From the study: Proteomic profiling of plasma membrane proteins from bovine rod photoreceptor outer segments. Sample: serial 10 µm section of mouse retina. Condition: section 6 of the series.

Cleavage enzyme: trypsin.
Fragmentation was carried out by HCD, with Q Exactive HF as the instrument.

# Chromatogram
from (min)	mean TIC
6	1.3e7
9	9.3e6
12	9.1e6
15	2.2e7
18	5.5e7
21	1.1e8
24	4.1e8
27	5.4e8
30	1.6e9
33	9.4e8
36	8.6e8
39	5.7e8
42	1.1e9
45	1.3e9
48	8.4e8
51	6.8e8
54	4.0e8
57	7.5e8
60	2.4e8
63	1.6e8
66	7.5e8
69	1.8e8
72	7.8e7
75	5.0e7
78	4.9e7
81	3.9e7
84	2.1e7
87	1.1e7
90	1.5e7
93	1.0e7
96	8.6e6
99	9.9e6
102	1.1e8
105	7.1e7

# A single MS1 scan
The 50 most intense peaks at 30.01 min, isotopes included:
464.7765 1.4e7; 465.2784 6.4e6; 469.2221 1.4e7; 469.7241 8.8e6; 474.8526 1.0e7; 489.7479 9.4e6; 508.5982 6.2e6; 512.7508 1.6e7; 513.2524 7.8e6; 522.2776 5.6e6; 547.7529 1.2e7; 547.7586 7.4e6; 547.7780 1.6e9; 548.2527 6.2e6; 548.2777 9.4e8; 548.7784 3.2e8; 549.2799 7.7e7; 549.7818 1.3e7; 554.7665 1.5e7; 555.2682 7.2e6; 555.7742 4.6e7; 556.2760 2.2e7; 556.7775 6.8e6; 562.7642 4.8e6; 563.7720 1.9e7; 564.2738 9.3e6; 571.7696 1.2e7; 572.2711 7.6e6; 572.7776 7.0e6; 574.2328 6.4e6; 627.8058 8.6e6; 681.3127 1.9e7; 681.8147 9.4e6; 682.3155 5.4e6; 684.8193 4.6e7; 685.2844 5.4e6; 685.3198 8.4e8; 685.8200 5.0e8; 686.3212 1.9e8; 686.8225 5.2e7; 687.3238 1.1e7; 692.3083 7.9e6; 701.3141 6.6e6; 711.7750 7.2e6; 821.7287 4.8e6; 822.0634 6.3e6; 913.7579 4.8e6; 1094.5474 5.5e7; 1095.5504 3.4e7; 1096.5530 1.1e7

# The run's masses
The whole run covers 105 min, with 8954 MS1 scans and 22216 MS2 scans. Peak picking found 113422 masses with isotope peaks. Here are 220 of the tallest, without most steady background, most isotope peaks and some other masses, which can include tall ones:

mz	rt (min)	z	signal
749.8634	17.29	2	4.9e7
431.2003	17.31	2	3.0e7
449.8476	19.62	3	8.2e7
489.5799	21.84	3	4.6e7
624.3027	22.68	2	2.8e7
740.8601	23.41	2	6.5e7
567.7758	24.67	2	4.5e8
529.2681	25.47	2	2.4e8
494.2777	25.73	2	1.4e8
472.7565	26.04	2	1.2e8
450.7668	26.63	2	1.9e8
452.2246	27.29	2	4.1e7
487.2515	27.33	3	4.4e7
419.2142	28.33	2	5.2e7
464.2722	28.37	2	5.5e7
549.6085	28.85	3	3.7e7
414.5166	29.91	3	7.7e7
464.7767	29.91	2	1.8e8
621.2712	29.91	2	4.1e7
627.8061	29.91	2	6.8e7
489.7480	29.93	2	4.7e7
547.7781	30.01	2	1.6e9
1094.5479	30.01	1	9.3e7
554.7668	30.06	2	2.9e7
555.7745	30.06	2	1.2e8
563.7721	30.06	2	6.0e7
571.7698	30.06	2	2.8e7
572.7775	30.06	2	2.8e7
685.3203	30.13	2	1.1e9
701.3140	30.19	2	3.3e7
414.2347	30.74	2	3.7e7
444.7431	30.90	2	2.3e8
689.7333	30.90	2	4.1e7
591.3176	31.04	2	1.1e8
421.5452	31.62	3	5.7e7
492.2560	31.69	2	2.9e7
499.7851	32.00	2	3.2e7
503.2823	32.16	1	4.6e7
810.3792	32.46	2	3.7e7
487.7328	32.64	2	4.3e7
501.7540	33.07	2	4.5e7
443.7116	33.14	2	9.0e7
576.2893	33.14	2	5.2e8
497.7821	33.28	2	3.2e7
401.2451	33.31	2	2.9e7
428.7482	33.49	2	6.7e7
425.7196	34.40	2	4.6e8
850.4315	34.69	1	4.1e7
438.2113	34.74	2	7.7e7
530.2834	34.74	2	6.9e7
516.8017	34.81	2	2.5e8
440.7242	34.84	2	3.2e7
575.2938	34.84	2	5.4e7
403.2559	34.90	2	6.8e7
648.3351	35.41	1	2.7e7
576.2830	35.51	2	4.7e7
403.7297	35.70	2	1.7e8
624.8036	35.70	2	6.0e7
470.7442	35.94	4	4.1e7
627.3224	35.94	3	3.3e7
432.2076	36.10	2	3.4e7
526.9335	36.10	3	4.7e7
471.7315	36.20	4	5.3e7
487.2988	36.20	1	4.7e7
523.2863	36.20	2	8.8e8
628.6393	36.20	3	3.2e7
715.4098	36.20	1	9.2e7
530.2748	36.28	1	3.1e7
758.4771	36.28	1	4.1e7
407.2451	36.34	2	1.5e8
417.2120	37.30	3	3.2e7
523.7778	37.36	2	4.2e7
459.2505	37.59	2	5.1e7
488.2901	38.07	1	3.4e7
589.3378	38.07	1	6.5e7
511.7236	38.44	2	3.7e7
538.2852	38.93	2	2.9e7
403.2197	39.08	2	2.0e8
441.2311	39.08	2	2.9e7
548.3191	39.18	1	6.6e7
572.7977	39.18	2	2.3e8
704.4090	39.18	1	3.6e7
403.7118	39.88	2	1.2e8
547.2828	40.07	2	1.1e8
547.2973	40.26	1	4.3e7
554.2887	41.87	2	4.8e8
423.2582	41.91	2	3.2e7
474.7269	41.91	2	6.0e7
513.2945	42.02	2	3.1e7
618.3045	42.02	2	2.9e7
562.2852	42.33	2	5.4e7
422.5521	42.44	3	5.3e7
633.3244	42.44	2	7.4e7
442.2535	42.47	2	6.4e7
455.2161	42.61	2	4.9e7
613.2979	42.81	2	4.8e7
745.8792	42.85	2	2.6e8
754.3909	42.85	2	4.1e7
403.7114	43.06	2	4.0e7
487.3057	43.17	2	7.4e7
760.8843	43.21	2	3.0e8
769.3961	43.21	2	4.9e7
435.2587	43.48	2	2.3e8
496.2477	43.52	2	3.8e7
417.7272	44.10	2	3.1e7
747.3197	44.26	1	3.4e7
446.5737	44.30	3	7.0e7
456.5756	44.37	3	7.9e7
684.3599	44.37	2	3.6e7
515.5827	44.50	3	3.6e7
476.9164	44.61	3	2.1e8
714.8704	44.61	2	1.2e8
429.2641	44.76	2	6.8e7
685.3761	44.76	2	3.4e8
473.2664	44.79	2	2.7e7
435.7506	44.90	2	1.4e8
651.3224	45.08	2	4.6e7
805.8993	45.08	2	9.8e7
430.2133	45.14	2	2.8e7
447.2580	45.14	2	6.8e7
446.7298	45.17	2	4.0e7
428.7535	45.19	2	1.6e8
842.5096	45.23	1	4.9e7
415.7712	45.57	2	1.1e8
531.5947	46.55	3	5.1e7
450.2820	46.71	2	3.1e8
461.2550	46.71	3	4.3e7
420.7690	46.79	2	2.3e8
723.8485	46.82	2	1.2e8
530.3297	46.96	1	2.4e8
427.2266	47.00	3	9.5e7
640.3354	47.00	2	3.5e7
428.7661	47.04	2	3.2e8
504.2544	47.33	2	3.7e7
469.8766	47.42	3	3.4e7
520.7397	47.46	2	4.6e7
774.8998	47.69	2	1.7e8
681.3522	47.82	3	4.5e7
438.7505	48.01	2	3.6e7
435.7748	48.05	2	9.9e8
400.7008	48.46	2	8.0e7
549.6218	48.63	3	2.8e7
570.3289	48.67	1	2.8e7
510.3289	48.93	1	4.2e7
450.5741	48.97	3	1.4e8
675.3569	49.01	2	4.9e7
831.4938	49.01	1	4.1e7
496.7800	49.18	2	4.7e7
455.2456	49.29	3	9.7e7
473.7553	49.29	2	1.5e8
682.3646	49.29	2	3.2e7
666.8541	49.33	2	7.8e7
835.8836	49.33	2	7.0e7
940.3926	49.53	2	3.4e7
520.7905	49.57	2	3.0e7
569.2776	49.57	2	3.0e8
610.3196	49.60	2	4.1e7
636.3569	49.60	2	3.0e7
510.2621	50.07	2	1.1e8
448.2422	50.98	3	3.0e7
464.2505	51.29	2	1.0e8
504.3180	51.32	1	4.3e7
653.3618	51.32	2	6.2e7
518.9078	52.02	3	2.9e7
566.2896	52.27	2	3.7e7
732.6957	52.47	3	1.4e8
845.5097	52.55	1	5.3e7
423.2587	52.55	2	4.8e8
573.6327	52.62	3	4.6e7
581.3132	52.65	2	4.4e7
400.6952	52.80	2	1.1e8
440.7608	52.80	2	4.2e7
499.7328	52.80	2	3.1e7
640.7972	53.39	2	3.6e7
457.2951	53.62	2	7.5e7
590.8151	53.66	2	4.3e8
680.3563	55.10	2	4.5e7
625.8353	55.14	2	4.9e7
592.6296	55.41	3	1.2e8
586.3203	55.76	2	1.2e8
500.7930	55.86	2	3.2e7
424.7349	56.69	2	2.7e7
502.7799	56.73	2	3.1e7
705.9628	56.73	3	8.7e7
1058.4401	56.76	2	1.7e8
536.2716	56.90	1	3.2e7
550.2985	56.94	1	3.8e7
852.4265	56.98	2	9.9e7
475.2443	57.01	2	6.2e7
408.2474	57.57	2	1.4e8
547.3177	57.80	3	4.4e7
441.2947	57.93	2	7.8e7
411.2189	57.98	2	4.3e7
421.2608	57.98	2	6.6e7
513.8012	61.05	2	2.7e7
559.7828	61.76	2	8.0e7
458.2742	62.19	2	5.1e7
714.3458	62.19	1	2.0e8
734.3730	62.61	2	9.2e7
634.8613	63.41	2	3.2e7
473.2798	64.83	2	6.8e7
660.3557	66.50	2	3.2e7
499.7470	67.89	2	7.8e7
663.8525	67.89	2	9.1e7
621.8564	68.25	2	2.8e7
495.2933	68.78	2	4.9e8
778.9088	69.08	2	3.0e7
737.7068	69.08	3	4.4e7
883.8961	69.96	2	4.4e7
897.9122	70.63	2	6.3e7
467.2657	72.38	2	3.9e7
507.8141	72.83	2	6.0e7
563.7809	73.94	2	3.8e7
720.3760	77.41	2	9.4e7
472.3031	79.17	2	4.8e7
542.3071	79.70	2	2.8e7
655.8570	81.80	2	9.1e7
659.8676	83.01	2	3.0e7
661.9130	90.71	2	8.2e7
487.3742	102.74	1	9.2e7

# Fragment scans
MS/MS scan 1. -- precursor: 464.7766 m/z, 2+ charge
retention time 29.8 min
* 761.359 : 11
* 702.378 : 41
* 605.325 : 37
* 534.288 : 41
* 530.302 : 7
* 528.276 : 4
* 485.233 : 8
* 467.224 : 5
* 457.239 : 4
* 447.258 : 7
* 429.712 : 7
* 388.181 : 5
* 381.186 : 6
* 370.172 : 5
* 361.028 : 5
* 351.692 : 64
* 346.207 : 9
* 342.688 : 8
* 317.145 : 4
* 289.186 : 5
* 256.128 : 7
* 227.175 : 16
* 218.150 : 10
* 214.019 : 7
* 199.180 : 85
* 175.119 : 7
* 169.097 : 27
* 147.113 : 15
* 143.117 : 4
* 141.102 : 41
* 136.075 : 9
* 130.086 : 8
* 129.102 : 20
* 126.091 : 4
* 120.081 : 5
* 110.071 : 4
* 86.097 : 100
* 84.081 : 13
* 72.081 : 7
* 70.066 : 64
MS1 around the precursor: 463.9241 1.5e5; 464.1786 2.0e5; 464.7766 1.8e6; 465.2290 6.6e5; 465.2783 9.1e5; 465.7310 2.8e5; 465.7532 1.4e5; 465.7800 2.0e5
Putative peptide: IIPASTGAAK (very strong)
Protein: Glyceraldehyde-3-phosphate dehydrogenase (Gapdh, P16858) (or a close relative)
Peaks accounted for:
mz,ion
70.066,Imm-P
84.081,Imm-K-NH3
86.097,Imm-L/I
129.102,y1-H2O
130.086,y1-NH3
141.102,internal PA-CO
147.113,y1
169.097,internal PA
199.180,a2
218.150,y2
227.175,b2
256.128,internal PAS
289.186,y3
317.145,internal ASTG
342.688,y8-H2O(2+)
346.207,y4
351.692,y8(2+)
447.258,y5
485.233,internal PASTGA
534.288,y6
605.325,y7
702.378,y8

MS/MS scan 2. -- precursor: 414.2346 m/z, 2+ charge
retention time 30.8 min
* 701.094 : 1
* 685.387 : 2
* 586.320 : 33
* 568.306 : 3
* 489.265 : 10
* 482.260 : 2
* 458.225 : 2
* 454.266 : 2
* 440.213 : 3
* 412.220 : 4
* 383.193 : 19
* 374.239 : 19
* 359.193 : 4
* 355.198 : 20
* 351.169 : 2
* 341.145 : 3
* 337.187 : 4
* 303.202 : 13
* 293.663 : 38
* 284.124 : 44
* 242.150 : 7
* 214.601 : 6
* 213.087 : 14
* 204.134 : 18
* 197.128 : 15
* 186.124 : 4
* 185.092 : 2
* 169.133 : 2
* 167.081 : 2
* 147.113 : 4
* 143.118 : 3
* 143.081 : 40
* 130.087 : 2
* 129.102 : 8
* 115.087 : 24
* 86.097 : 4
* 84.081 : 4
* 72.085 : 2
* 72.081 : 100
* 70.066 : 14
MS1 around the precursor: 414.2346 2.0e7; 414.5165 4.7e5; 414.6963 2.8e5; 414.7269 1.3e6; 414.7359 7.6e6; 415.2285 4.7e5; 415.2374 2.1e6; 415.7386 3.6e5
Putative peptide: AAVPDAVGK (very strong)
Protein: Sodium/potassium-transporting ATPase subunit alpha-3 (Atp1a3, Q6PIC6) (or a close relative)
Peaks accounted for:
mz,ion
70.066,Imm-P
72.081,Imm-V
84.081,Imm-K-NH3
115.087,a2
129.102,y1-H2O
130.087,y1-NH3
143.081,b2
147.113,y1
169.133,internal VP-CO
185.092,internal PD-CO
186.124,y2-H2O
197.128,internal VP
204.134,y2
213.087,internal PD
242.150,b3
284.124,internal PDA
293.663,y6(2+)
303.202,y3
374.239,y4
383.193,internal AVPD
440.213,internal PDAVG
489.265,y5
568.306,y6-H2O
586.320,y6
685.387,y7

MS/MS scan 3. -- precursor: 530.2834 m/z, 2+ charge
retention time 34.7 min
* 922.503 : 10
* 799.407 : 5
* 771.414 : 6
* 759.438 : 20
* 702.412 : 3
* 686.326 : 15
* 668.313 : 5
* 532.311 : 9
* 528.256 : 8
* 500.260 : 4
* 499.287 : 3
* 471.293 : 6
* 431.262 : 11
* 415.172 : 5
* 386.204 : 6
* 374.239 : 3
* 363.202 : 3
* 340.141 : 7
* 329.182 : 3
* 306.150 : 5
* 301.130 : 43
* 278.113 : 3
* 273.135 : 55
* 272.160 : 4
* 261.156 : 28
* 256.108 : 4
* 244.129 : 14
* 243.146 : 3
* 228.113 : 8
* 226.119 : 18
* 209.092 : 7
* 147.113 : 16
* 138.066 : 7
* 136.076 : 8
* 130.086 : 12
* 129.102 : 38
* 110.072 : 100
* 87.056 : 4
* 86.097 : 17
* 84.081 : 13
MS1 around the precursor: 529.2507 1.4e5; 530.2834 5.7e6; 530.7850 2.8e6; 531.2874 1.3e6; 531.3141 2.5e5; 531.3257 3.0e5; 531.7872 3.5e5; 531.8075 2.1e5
Putative peptide: HYGGLTGLNK (very strong)
Protein: Phosphoglycerate mutase 1 (Pgam1, Q9DBJ1) (or a close relative)
Peaks accounted for:
mz,ion
84.081,Imm-K-NH3
86.097,Imm-L/I
87.056,Imm-N
110.072,Imm-H
129.102,y1-H2O
130.086,y1-NH3
136.076,Imm-Y
147.113,y1
243.146,y2-H2O
244.129,y2-NH3
261.156,y2
272.160,internal GLT
273.135,a2
278.113,internal YGG
301.130,b2
306.150,b6-H2O(2+)
329.182,internal GGLT
340.141,b3-H2O
374.239,y3
386.204,internal TGLN
415.172,b4
431.262,y4
500.260,a5
528.256,b5
532.311,y5
668.313,b7-H2O
686.326,b7
702.412,y7
759.438,y8
771.414,a8
799.407,b8
922.503,y9

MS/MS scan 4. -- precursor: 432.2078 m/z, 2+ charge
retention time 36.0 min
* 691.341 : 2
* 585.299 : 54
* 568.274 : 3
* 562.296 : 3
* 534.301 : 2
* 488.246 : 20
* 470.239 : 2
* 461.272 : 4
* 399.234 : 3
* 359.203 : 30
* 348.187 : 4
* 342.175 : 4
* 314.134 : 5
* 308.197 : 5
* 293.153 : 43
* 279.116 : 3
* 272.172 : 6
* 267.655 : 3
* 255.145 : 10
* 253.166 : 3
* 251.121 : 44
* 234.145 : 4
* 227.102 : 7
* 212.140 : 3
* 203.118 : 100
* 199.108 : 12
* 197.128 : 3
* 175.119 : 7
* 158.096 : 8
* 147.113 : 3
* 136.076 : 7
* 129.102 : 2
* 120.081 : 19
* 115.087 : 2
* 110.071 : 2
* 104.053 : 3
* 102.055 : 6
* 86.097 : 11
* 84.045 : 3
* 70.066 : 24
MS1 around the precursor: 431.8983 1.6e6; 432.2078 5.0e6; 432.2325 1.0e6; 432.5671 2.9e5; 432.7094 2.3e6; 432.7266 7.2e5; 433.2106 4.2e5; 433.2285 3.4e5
Putative peptide: FMPESPR (very strong)
Protein: Synaptic vesicle glycoprotein 2B (Sv2b, Q8BG39) (or a close relative)
Peaks accounted for:
mz,ion
70.066,Imm-P
84.045,Imm-E-H2O
102.055,Imm-E
104.053,Imm-M
120.081,Imm-F
175.119,y1
199.108,internal PE-CO
227.102,internal PE
251.121,a2
255.145,y2-NH3
272.172,y2
279.116,b2
293.153,y5(2+)
314.134,internal PES
342.175,y3-NH3
359.203,y3
470.239,y4-H2O
488.246,y4
568.274,y5-NH3
585.299,y5
Probably co-isolated: LREYEAALNSK, 3+, precursor 431.90. Ions: y1 147.113, y2 234.145, y3 348.187, b3 399.234, y4 461.272, b4 562.296, b5 691.341

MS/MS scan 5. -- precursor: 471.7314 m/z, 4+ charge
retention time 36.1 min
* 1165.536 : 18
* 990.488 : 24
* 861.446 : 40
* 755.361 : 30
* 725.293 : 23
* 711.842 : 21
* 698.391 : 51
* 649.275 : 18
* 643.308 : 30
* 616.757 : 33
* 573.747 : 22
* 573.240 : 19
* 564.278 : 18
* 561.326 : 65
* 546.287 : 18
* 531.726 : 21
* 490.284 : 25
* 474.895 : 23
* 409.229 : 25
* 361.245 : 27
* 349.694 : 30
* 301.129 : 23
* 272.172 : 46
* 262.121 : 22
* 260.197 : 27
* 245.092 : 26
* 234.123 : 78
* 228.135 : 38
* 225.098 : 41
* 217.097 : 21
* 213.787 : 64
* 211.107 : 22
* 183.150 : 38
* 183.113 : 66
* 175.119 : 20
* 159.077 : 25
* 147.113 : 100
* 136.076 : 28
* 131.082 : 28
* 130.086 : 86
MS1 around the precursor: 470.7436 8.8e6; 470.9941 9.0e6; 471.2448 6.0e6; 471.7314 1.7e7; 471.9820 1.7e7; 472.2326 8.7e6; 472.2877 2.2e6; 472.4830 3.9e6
Putative peptide: LNFSHGTHEYHAETIK (very strong)
Protein: Pyruvate kinase PKM (Pkm, P52480)
Peaks accounted for:
mz,ion
130.086,y1-NH3
131.082,internal GT-CO
136.076,Imm-Y
147.113,y1
159.077,internal GT
211.107,b2-NH3
225.098,internal SH
228.135,b2
234.123,internal NF-CO
260.197,y2
262.121,internal NF
301.129,internal YH
349.694,y6(2+)
361.245,y3
474.895,y12(3+)
490.284,y4
561.326,y5
564.278,y9(2+)
643.308,y11(2+)
698.391,y6
711.842,y12(2+)
755.361,y13(2+)
861.446,y7
990.488,y8

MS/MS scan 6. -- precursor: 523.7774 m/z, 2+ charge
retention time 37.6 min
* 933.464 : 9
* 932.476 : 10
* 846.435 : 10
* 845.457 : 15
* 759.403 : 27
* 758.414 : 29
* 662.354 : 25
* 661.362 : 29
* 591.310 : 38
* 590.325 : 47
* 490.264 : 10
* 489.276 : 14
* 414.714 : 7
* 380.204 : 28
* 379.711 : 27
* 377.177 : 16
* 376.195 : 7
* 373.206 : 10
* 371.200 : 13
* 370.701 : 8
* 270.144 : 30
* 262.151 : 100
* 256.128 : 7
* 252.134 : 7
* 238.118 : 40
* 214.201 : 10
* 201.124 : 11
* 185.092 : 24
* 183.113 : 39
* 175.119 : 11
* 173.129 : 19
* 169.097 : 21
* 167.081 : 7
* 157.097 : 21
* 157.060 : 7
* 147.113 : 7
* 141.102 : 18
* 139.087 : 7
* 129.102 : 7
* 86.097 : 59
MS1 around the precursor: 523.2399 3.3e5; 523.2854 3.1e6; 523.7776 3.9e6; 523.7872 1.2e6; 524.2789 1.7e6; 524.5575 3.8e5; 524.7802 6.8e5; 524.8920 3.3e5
Putative peptide: LSSPATLN[Deamidated]SR (very strong)
Protein: Trypsin (P00761, Sus scrofa), a common contaminant
Peaks accounted for:
mz,ion
86.097,Imm-L/I
141.102,internal PA-CO
157.097,internal SP-CO
167.081,internal SP-H2O
169.097,internal PA
173.129,a2
175.119,y1
183.113,b2-H2O
185.092,internal SP
201.124,b2
238.118,internal SPA-H2O
256.128,internal SPA
262.151,y2
270.144,b3-H2O
371.200,y7-H2O(2+)
377.177,y3
380.204,y7(2+)
414.714,y8-H2O(2+)
490.264,y4
591.310,y5
662.354,y6
759.403,y7
846.435,y8
933.464,y9

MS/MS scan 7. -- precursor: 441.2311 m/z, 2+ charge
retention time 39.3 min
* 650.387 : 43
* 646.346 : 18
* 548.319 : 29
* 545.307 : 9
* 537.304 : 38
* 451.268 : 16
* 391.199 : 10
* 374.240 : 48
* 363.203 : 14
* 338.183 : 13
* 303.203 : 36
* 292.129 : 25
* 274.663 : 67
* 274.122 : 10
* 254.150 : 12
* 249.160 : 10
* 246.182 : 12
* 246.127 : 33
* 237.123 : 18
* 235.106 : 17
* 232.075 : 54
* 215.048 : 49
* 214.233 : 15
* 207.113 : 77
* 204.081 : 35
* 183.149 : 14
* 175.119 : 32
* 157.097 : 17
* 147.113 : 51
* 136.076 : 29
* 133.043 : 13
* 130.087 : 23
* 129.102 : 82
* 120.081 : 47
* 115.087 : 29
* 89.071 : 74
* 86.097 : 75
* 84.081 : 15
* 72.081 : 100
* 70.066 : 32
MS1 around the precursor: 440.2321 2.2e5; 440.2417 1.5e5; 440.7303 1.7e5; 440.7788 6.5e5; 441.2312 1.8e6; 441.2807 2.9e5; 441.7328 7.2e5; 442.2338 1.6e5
Putative peptide: AC[Carbamidomethyl]LYAGVK (very strong)
Protein: Glutamine synthetase (Glul, P15105)
Peaks accounted for:
mz,ion
72.081,Imm-V
84.081,Imm-K-NH3
86.097,Imm-L/I
129.102,y1-H2O
130.087,y1-NH3
133.043,Imm-C(cam)
136.076,Imm-Y
147.113,y1
157.097,internal GV
204.081,a2
207.113,internal YA-CO
232.075,b2
235.106,internal YA
246.127,internal C[Carbamidomethyl]L-CO
246.182,y2
274.122,internal C[Carbamidomethyl]L
292.129,internal YAG
303.203,y3
374.240,y4
391.199,internal YAGV
537.304,y5
650.387,y6

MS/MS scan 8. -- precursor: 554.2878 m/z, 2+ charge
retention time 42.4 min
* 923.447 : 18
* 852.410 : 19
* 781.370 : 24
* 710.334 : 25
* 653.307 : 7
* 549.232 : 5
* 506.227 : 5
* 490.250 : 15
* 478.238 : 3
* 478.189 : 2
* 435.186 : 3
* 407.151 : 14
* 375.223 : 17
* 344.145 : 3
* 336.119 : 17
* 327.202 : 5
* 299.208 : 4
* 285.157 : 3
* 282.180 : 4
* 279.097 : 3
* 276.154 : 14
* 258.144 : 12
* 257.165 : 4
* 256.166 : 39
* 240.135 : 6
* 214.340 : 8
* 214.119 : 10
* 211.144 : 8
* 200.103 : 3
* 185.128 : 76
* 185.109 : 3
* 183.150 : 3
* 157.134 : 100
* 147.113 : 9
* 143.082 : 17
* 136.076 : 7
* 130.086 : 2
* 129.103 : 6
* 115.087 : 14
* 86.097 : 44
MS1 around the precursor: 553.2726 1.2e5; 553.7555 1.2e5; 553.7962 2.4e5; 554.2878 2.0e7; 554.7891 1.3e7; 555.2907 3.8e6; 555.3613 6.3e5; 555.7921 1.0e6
Putative peptide: ALAAAGYDVEK (very strong)
Protein: Histone H1.2 (H1-2, P15864) (or a close relative)
Peaks accounted for:
mz,ion
86.097,Imm-L/I
115.087,internal AA-CO
129.103,y1-H2O
130.086,y1-NH3
136.076,Imm-Y
143.082,internal AA
147.113,y1
157.134,a2
185.128,b2
200.103,internal AAG
214.119,internal AAA
256.166,b3
258.144,y2-H2O
276.154,y2
279.097,internal YD
299.208,a4
327.202,b4
336.119,internal GYD
344.145,internal DVE
375.223,y3
435.186,internal GYDV
490.250,y4
653.307,y5
710.334,y6
781.370,y7
852.410,y8
923.447,y9

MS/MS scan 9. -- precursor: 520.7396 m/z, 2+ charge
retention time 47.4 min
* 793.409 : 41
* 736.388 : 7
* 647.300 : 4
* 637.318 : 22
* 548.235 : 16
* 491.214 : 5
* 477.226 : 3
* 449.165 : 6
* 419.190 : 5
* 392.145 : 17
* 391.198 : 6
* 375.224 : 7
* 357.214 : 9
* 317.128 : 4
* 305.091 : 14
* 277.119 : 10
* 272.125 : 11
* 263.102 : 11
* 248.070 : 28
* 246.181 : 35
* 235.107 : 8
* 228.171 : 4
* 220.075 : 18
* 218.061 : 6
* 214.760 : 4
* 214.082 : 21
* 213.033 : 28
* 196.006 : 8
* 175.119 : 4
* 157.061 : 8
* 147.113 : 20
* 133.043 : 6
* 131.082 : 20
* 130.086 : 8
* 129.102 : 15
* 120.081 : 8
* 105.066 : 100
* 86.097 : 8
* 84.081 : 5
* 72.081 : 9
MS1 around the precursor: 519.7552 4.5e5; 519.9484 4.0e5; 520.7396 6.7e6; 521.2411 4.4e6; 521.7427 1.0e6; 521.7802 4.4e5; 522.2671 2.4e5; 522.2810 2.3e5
Putative peptide: SC[Carbamidomethyl]GVDFEVK (very strong)
Protein: S-arrestin (Sag, P20443)
Peaks accounted for:
mz,ion
72.081,Imm-V
84.081,Imm-K-NH3
120.081,Imm-F
129.102,y1-H2O
130.086,y1-NH3
133.043,Imm-C(cam)
147.113,y1
218.061,internal C[Carbamidomethyl]G
220.075,a2
228.171,y2-H2O
235.107,internal DF-CO
246.181,y2
248.070,b2
263.102,internal DF
272.125,internal GVD
277.119,internal FE
305.091,b3
317.128,internal C[Carbamidomethyl]GV
357.214,y3-H2O
375.224,y3
392.145,internal DFE
419.190,internal GVDF
477.226,y8(2+)
491.214,internal VDFE
637.318,y5
736.388,y6
793.409,y7

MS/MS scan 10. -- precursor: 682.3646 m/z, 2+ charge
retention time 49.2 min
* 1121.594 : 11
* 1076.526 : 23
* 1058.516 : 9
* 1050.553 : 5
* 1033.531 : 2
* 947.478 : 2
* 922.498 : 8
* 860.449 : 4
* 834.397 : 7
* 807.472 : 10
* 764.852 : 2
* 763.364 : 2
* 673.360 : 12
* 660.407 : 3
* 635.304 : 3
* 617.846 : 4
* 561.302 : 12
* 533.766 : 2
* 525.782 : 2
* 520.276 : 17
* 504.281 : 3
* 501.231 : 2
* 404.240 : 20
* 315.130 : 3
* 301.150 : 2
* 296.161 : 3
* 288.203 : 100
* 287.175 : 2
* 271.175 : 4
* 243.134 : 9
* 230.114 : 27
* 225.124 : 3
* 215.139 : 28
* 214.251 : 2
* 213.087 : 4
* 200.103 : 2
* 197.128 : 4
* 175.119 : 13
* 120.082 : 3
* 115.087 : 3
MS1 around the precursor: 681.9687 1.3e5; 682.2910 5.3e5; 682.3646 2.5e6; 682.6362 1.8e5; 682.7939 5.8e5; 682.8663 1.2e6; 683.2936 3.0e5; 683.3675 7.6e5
Putative peptide: EIAQDFK[Dimethyl]TDLR (strong)
Protein: Histone H3.3 (H3-3a, P84244) (or a close relative)
Peaks accounted for:
mz,ion
120.082,Imm-F
175.119,y1
200.103,internal AQ
215.139,a2
225.124,b2-H2O
243.134,b2
271.175,y2-NH3
288.203,y2
296.161,b3-H2O
315.130,internal AQD
404.240,y6(2+)
504.281,y4
520.276,internal DFK[Dimethyl]T
525.782,y8(2+)
561.302,y9(2+)
617.846,y10(2+)
660.407,y5
673.360,prec-H2O(2+)
807.472,y6
860.449,b7
922.498,y7
1033.531,y8-NH3
1050.553,y8
1058.516,b9-H2O
1076.526,b9
1121.594,y9

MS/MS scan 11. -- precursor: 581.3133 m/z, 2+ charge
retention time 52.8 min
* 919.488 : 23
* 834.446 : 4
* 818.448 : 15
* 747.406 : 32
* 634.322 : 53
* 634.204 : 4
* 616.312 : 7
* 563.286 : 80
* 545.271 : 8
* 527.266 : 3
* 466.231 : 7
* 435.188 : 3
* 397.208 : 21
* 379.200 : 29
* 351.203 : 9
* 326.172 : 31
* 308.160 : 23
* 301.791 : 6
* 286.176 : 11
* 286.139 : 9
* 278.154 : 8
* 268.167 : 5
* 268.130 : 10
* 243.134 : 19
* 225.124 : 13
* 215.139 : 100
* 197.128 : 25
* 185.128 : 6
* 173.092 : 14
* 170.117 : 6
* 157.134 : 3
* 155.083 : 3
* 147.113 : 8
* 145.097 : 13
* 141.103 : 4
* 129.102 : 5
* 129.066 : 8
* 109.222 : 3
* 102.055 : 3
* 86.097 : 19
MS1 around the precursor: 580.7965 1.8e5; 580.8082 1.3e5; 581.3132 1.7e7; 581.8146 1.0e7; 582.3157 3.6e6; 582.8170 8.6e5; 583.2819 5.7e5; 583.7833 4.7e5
Putative peptide: EITALAPSTMK (very strong)
Protein: Actin, cytoplasmic 2 (Actg1, P63260) (or a close relative)
Peaks accounted for:
mz,ion
86.097,Imm-L/I
102.055,a1
129.102,y1-H2O
145.097,internal TA-CO
147.113,y1
155.083,internal TA-H2O
157.134,internal AL-CO
173.092,internal TA
185.128,internal AL
215.139,a2
225.124,b2-H2O
243.134,b2
268.130,internal PST-H2O
268.167,internal ITA-H2O
278.154,y2
286.139,internal PST
286.176,internal ITA
326.172,b3-H2O
379.200,y3
397.208,b4-H2O
466.231,y4
545.271,y5-H2O
563.286,y5
616.312,y6-H2O
634.322,y6
747.406,y7
818.448,y8
919.488,y9

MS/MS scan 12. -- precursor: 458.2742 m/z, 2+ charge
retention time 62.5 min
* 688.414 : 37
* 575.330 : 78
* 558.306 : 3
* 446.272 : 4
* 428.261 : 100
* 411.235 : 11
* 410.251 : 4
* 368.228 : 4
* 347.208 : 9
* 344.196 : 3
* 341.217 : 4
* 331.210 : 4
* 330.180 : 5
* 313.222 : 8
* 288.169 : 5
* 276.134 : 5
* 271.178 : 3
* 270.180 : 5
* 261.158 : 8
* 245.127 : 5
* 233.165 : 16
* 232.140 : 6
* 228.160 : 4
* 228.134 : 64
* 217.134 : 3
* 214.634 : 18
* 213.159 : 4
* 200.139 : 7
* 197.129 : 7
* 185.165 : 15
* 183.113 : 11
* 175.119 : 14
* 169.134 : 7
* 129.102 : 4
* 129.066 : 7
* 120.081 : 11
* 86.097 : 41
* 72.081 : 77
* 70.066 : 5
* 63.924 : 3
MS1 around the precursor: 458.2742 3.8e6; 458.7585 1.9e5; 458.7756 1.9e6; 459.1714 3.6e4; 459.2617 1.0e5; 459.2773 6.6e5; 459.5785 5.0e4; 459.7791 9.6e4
Putative peptide: AGVIFPVGR (very strong)
Protein: Core histone macro-H2A.1 (Macroh2a1, Q9QZQ8) (or a close relative)
Peaks accounted for:
mz,ion
70.066,Imm-P
72.081,Imm-V
86.097,Imm-L/I
120.081,Imm-F
129.066,b2
169.134,internal PV-CO
175.119,y1
185.165,internal VI-CO
197.129,internal PV
200.139,a3
213.159,internal VI
214.634,y4(2+)
217.134,internal FP-CO
228.134,b3
232.140,y2
233.165,internal IF-CO
245.127,internal FP
261.158,internal IF
270.180,internal GVI
288.169,y5(2+)
313.222,a4
331.210,y3
341.217,b4
344.196,internal FPV
410.251,y4-H2O
411.235,y4-NH3
428.261,y4
558.306,y5-NH3
575.330,y5
688.414,y6

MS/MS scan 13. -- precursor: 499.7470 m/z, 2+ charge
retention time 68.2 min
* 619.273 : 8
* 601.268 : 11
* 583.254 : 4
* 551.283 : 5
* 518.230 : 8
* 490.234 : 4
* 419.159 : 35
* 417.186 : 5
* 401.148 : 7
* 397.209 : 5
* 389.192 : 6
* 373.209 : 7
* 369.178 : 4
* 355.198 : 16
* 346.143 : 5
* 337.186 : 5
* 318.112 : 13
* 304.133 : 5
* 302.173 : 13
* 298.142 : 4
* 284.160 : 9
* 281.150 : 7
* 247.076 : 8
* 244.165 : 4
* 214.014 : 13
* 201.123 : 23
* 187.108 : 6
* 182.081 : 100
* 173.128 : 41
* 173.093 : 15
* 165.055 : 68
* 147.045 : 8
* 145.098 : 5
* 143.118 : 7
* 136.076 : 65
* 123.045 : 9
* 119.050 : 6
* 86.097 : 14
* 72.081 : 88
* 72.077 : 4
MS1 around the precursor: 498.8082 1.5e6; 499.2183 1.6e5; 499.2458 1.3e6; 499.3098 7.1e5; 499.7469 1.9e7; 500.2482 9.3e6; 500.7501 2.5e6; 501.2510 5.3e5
Putative peptide: TVTAMDVVY (very strong)
Protein: Histone H4 (H4c1, P62806)
Peaks accounted for:
mz,ion
72.081,Imm-V
136.076,Imm-Y
145.098,internal TA-CO
173.093,internal TA
173.128,a2
182.081,y1
201.123,b2
247.076,internal MD
281.150,y2
284.160,b3-H2O
302.173,b3
304.133,internal TAM
318.112,internal AMD
346.143,internal MDV
355.198,b4-H2O
373.209,b4
419.159,internal TAMD
601.268,b6-H2O
619.273,b6

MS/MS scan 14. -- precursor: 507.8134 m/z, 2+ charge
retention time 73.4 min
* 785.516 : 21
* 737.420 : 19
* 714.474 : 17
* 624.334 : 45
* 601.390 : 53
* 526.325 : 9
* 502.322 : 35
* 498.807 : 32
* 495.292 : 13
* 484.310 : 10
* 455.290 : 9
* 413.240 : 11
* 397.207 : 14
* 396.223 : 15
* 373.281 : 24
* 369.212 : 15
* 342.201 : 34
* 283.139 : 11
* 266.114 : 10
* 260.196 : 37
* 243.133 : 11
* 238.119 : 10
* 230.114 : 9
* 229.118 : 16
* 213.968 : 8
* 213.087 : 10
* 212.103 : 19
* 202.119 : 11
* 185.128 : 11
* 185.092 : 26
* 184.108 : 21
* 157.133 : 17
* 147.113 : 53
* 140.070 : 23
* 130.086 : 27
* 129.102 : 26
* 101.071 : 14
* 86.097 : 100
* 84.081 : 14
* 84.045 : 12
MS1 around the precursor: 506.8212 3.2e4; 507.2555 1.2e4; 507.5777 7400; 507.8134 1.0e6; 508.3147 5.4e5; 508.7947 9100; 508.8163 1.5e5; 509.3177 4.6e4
Putative peptide: QTALVELLK (very strong)
Protein: Albumin (ALB, P02769, Bos taurus)
Peaks accounted for:
mz,ion
84.045,Imm-E-H2O
84.081,Imm-K-NH3
86.097,Imm-L/I
101.071,a1
129.102,y1-H2O
130.086,y1-NH3
147.113,y1
157.133,internal AL-CO
185.128,internal AL
202.119,a2
212.103,b2-H2O
213.087,b2-NH3
229.118,internal VE
230.114,b2
243.133,internal EL
260.196,y2
283.139,b3-H2O
342.201,internal LVE
373.281,y3
396.223,b4-H2O
397.207,b4-NH3
413.240,internal ALVE
484.310,y4-H2O
495.292,b5-H2O
498.807,prec-H2O(2+)
502.322,y4
601.390,y5
624.334,b6-H2O
714.474,y6
737.420,b7-H2O
785.516,y7

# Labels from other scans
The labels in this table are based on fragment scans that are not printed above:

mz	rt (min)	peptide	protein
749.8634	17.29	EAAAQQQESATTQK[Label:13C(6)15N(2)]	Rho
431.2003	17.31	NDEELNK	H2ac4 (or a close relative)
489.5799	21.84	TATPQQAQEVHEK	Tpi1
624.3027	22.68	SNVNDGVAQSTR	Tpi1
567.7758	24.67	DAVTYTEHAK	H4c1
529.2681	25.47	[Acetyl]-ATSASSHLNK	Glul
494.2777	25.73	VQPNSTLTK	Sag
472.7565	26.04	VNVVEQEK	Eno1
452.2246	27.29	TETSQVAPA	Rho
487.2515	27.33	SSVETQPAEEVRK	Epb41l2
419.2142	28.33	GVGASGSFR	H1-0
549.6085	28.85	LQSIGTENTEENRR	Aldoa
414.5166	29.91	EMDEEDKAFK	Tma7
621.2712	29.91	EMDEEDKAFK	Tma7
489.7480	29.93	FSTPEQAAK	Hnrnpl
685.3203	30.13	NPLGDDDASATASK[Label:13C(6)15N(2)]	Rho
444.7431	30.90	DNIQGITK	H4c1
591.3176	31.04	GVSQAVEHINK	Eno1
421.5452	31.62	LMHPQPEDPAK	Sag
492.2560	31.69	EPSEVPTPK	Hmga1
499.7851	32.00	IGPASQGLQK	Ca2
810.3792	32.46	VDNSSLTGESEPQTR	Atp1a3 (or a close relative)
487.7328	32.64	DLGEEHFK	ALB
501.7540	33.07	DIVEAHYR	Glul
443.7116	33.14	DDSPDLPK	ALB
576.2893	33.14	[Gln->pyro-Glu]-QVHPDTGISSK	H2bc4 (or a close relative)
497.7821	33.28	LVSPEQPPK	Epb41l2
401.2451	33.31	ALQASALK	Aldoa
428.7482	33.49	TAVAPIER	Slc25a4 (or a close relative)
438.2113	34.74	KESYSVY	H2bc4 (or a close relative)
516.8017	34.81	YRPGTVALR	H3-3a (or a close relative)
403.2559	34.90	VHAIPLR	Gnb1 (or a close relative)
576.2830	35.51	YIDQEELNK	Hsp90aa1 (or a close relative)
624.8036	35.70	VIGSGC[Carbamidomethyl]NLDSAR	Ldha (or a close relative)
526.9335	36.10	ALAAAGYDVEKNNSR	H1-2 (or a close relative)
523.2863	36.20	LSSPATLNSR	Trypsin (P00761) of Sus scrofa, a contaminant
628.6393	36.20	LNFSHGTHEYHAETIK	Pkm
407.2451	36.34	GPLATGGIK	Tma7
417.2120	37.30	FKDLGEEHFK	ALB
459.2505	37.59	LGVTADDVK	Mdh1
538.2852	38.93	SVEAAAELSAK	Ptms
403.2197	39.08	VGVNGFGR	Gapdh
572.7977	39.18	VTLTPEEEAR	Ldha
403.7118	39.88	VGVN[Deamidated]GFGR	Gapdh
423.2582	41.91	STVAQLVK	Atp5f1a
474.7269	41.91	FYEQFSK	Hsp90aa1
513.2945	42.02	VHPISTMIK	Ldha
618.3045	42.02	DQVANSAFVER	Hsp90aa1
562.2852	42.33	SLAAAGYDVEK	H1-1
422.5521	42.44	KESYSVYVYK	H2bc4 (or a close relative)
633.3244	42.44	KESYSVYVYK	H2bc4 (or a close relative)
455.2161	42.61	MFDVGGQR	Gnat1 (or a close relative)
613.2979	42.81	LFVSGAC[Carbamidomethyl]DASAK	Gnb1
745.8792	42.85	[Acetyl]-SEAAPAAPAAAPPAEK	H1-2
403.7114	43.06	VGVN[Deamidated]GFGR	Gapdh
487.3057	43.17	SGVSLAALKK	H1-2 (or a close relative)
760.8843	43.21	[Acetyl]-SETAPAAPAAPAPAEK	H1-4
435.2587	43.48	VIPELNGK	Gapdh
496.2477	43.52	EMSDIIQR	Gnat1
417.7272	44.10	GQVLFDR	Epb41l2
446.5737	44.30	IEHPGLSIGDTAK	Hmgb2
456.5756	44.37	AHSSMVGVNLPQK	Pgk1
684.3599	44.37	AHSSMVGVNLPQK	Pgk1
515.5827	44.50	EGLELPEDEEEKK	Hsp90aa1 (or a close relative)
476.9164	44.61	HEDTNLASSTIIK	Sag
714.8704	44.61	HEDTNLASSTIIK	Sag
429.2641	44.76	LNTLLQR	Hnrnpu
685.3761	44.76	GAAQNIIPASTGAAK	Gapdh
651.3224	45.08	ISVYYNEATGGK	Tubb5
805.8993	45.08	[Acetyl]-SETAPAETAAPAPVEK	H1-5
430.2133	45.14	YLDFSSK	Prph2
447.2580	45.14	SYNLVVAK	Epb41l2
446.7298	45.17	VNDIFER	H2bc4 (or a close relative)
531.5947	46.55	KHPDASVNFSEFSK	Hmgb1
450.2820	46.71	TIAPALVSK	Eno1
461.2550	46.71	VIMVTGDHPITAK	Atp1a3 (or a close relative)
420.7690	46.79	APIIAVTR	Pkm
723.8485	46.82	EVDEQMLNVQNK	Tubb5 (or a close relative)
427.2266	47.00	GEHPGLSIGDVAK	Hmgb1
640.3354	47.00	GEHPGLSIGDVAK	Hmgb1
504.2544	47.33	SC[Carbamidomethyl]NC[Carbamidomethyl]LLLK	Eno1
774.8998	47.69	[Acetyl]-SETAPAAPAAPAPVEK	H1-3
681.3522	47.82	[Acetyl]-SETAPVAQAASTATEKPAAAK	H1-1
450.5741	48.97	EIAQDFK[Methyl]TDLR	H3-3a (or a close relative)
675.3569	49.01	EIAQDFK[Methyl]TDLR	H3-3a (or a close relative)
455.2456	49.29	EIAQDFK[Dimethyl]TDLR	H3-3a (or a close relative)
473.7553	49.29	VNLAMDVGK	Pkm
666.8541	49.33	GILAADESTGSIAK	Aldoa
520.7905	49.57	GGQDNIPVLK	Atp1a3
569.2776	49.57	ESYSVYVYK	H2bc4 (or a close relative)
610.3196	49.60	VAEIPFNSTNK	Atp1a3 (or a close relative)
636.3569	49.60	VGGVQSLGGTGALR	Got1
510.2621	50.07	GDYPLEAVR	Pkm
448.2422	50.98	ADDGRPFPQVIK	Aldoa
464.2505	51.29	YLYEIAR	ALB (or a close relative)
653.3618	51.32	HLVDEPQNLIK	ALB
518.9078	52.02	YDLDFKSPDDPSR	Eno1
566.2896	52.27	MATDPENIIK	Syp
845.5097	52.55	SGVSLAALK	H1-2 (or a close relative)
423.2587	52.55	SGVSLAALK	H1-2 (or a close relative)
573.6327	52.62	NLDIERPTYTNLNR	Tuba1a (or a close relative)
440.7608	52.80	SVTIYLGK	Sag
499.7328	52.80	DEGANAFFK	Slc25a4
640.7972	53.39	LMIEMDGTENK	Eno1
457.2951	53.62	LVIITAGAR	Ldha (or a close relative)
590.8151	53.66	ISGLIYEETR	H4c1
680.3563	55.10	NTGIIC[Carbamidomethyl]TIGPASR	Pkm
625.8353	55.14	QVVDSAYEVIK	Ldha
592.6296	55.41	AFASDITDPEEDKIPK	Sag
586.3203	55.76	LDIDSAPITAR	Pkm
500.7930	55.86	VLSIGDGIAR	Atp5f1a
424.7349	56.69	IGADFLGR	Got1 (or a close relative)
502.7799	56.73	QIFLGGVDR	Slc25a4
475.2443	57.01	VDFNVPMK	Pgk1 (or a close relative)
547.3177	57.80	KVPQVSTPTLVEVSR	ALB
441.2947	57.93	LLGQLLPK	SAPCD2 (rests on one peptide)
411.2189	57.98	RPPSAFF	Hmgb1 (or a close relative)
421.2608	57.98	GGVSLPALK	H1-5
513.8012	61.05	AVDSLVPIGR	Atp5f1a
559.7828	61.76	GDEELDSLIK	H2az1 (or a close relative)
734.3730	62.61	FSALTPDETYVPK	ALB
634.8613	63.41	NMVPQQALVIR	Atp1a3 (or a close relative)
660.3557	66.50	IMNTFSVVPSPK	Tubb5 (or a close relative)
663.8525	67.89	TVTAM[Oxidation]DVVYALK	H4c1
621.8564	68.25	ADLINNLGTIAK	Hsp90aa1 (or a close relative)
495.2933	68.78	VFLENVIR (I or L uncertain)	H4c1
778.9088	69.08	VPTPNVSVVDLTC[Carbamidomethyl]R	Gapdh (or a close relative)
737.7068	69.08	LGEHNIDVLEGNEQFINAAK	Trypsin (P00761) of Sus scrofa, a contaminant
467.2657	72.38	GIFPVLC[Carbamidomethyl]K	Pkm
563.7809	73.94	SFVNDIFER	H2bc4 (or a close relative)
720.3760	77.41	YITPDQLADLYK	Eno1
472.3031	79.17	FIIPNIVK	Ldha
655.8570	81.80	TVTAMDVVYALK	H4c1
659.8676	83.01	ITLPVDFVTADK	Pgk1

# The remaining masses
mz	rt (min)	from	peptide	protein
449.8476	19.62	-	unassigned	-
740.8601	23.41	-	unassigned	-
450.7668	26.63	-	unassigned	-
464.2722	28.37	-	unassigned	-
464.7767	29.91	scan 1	IIPASTGAAK	Gapdh (or a close relative)
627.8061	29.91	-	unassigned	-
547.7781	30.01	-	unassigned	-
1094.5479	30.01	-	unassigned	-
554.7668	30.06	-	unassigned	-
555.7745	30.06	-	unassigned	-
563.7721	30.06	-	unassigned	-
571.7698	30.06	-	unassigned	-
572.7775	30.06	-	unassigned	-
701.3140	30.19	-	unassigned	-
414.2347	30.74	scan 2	AAVPDAVGK	Atp1a3 (or a close relative)
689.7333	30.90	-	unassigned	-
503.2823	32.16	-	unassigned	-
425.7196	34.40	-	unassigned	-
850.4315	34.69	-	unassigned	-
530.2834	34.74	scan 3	HYGGLTGLNK	Pgam1 (or a close relative)
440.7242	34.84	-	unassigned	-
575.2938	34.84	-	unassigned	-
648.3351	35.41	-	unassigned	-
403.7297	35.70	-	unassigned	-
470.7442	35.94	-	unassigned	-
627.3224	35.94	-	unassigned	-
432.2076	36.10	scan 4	FMPESPR	Sv2b (or a close relative)
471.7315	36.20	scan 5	LNFSHGTHEYHAETIK	Pkm
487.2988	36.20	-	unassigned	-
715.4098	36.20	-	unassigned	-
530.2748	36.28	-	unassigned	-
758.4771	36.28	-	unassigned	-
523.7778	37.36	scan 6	LSSPATLN[Deamidated]SR	Trypsin (P00761) of Sus scrofa, a contaminant
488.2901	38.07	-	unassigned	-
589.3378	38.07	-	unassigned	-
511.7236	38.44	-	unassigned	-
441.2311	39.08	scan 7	AC[Carbamidomethyl]LYAGVK	Glul
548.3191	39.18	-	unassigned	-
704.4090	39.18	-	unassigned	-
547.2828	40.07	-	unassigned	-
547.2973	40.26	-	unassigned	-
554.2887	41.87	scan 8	ALAAAGYDVEK	H1-2 (or a close relative)
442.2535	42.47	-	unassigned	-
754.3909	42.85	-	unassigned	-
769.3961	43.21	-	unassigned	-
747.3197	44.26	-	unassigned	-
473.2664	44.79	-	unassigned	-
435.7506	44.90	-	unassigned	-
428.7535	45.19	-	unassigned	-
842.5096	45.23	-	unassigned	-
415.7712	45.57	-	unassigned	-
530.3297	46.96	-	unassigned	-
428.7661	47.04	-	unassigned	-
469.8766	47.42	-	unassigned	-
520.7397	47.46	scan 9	SC[Carbamidomethyl]GVDFEVK	Sag
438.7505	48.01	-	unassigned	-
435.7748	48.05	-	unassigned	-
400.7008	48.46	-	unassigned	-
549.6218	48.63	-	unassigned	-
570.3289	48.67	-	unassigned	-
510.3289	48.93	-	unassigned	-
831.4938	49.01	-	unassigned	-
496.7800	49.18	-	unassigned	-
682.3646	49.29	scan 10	EIAQDFK[Dimethyl]TDLR	H3-3a (or a close relative)
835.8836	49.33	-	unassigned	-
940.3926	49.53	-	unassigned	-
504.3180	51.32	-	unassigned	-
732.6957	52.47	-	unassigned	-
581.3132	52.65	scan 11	EITALAPSTMK	Actg1 (or a close relative)
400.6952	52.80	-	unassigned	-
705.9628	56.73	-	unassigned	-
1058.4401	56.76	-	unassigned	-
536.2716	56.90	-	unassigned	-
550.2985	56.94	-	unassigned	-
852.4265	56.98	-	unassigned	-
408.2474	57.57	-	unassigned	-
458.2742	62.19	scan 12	AGVIFPVGR	Macroh2a1 (or a close relative)
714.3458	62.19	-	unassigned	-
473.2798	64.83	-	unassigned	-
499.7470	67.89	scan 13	TVTAMDVVY	H4c1
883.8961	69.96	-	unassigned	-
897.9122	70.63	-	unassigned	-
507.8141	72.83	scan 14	QTALVELLK	ALB
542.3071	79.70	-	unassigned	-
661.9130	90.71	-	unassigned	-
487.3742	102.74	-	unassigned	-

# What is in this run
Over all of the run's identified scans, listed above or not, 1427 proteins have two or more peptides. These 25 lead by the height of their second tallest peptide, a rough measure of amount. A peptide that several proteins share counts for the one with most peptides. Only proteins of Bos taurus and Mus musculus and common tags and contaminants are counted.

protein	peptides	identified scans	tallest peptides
Trypsin (P00761, Sus scrofa), a common contaminant	14	116	1.2e9 8.8e8 4.4e7
Histone H2B type 1-C/E/G (H2bc4, Q6ZWY9) (or a close relative)	17	167	1.1e9 5.2e8 3.0e8
Histone H4 (H4c1, P62806)	22	304	5.7e8 4.9e8 4.5e8
Histone H1.2 (H1-2, P15864)	27	91	5.2e8 4.8e8 4.8e8
Histone H2A type 1-B (H2ac4, C0HKE1) (or a close relative)	13	91	8.6e8 3.0e8 3.0e7
Histone H1.4 (H1-4, P43274)	5	33	3.0e8 3.0e8 1.2e7
Histone H3.3 (H3-3a, P84244) (or a close relative)	10	47	4.8e8 2.5e8 1.4e8
Glyceraldehyde-3-phosphate dehydrogenase (Gapdh, P16858)	24	150	3.4e8 2.3e8 2.0e8
Alpha-enolase (Eno1, P17182)	31	117	3.1e8 2.1e8 1.2e8
Pyruvate kinase PKM (Pkm, P52480)	35	111	2.3e8 1.5e8 1.2e8
S-arrestin (Sag, P20443)	38	130	2.1e8 1.4e8 1.2e8
Albumin (ALB, P02769, Bos taurus)	36	119	2.3e8 1.0e8 9.2e7
Histone H1.5 (H1-5, P43276)	10	30	1.5e8 9.8e7 6.6e7
Translation machinery-associated protein 7 (Tma7, Q8K003)	3	21	1.5e8 7.7e7 1.3e5
L-lactate dehydrogenase A chain (Ldha, P06151)	19	69	2.3e8 7.5e7 6.0e7
Guanine nucleotide-binding protein G(I)/G(S)/G(T) subunit beta-1 (Gnb1, P62874)	14	30	8.9e7 6.8e7 4.8e7
Phosphoglycerate kinase 1 (Pgk1, P09411)	31	73	7.9e7 6.2e7 3.0e7
Histone H1.0 (H1-0, P10922)	5	11	7.0e7 5.2e7 8.3e6
Actin, cytoplasmic 2 (Actg1, P63260) (or a close relative)	15	73	6.3e7 5.1e7 4.4e7
Rhodopsin (Rho, P15409)	7	63	1.1e9 4.9e7 4.1e7
Malate dehydrogenase, cytoplasmic (Mdh1, P14152)	10	19	5.1e7 4.9e7 2.4e7
Histone H2A.Z (H2az1, P0C0S6) (or a close relative)	3	7	8.0e7 4.9e7 1.4e6
Tubulin alpha-1A chain (Tuba1a, P68369) (or a close relative)	21	83	7.2e7 4.8e7 4.6e7
Heat shock protein HSP 90-alpha (Hsp90aa1, P07901)	32	92	6.0e7 4.7e7 3.6e7
Tubulin beta-5 chain (Tubb5, P99024)	26	156	1.2e8 4.6e7 3.4e7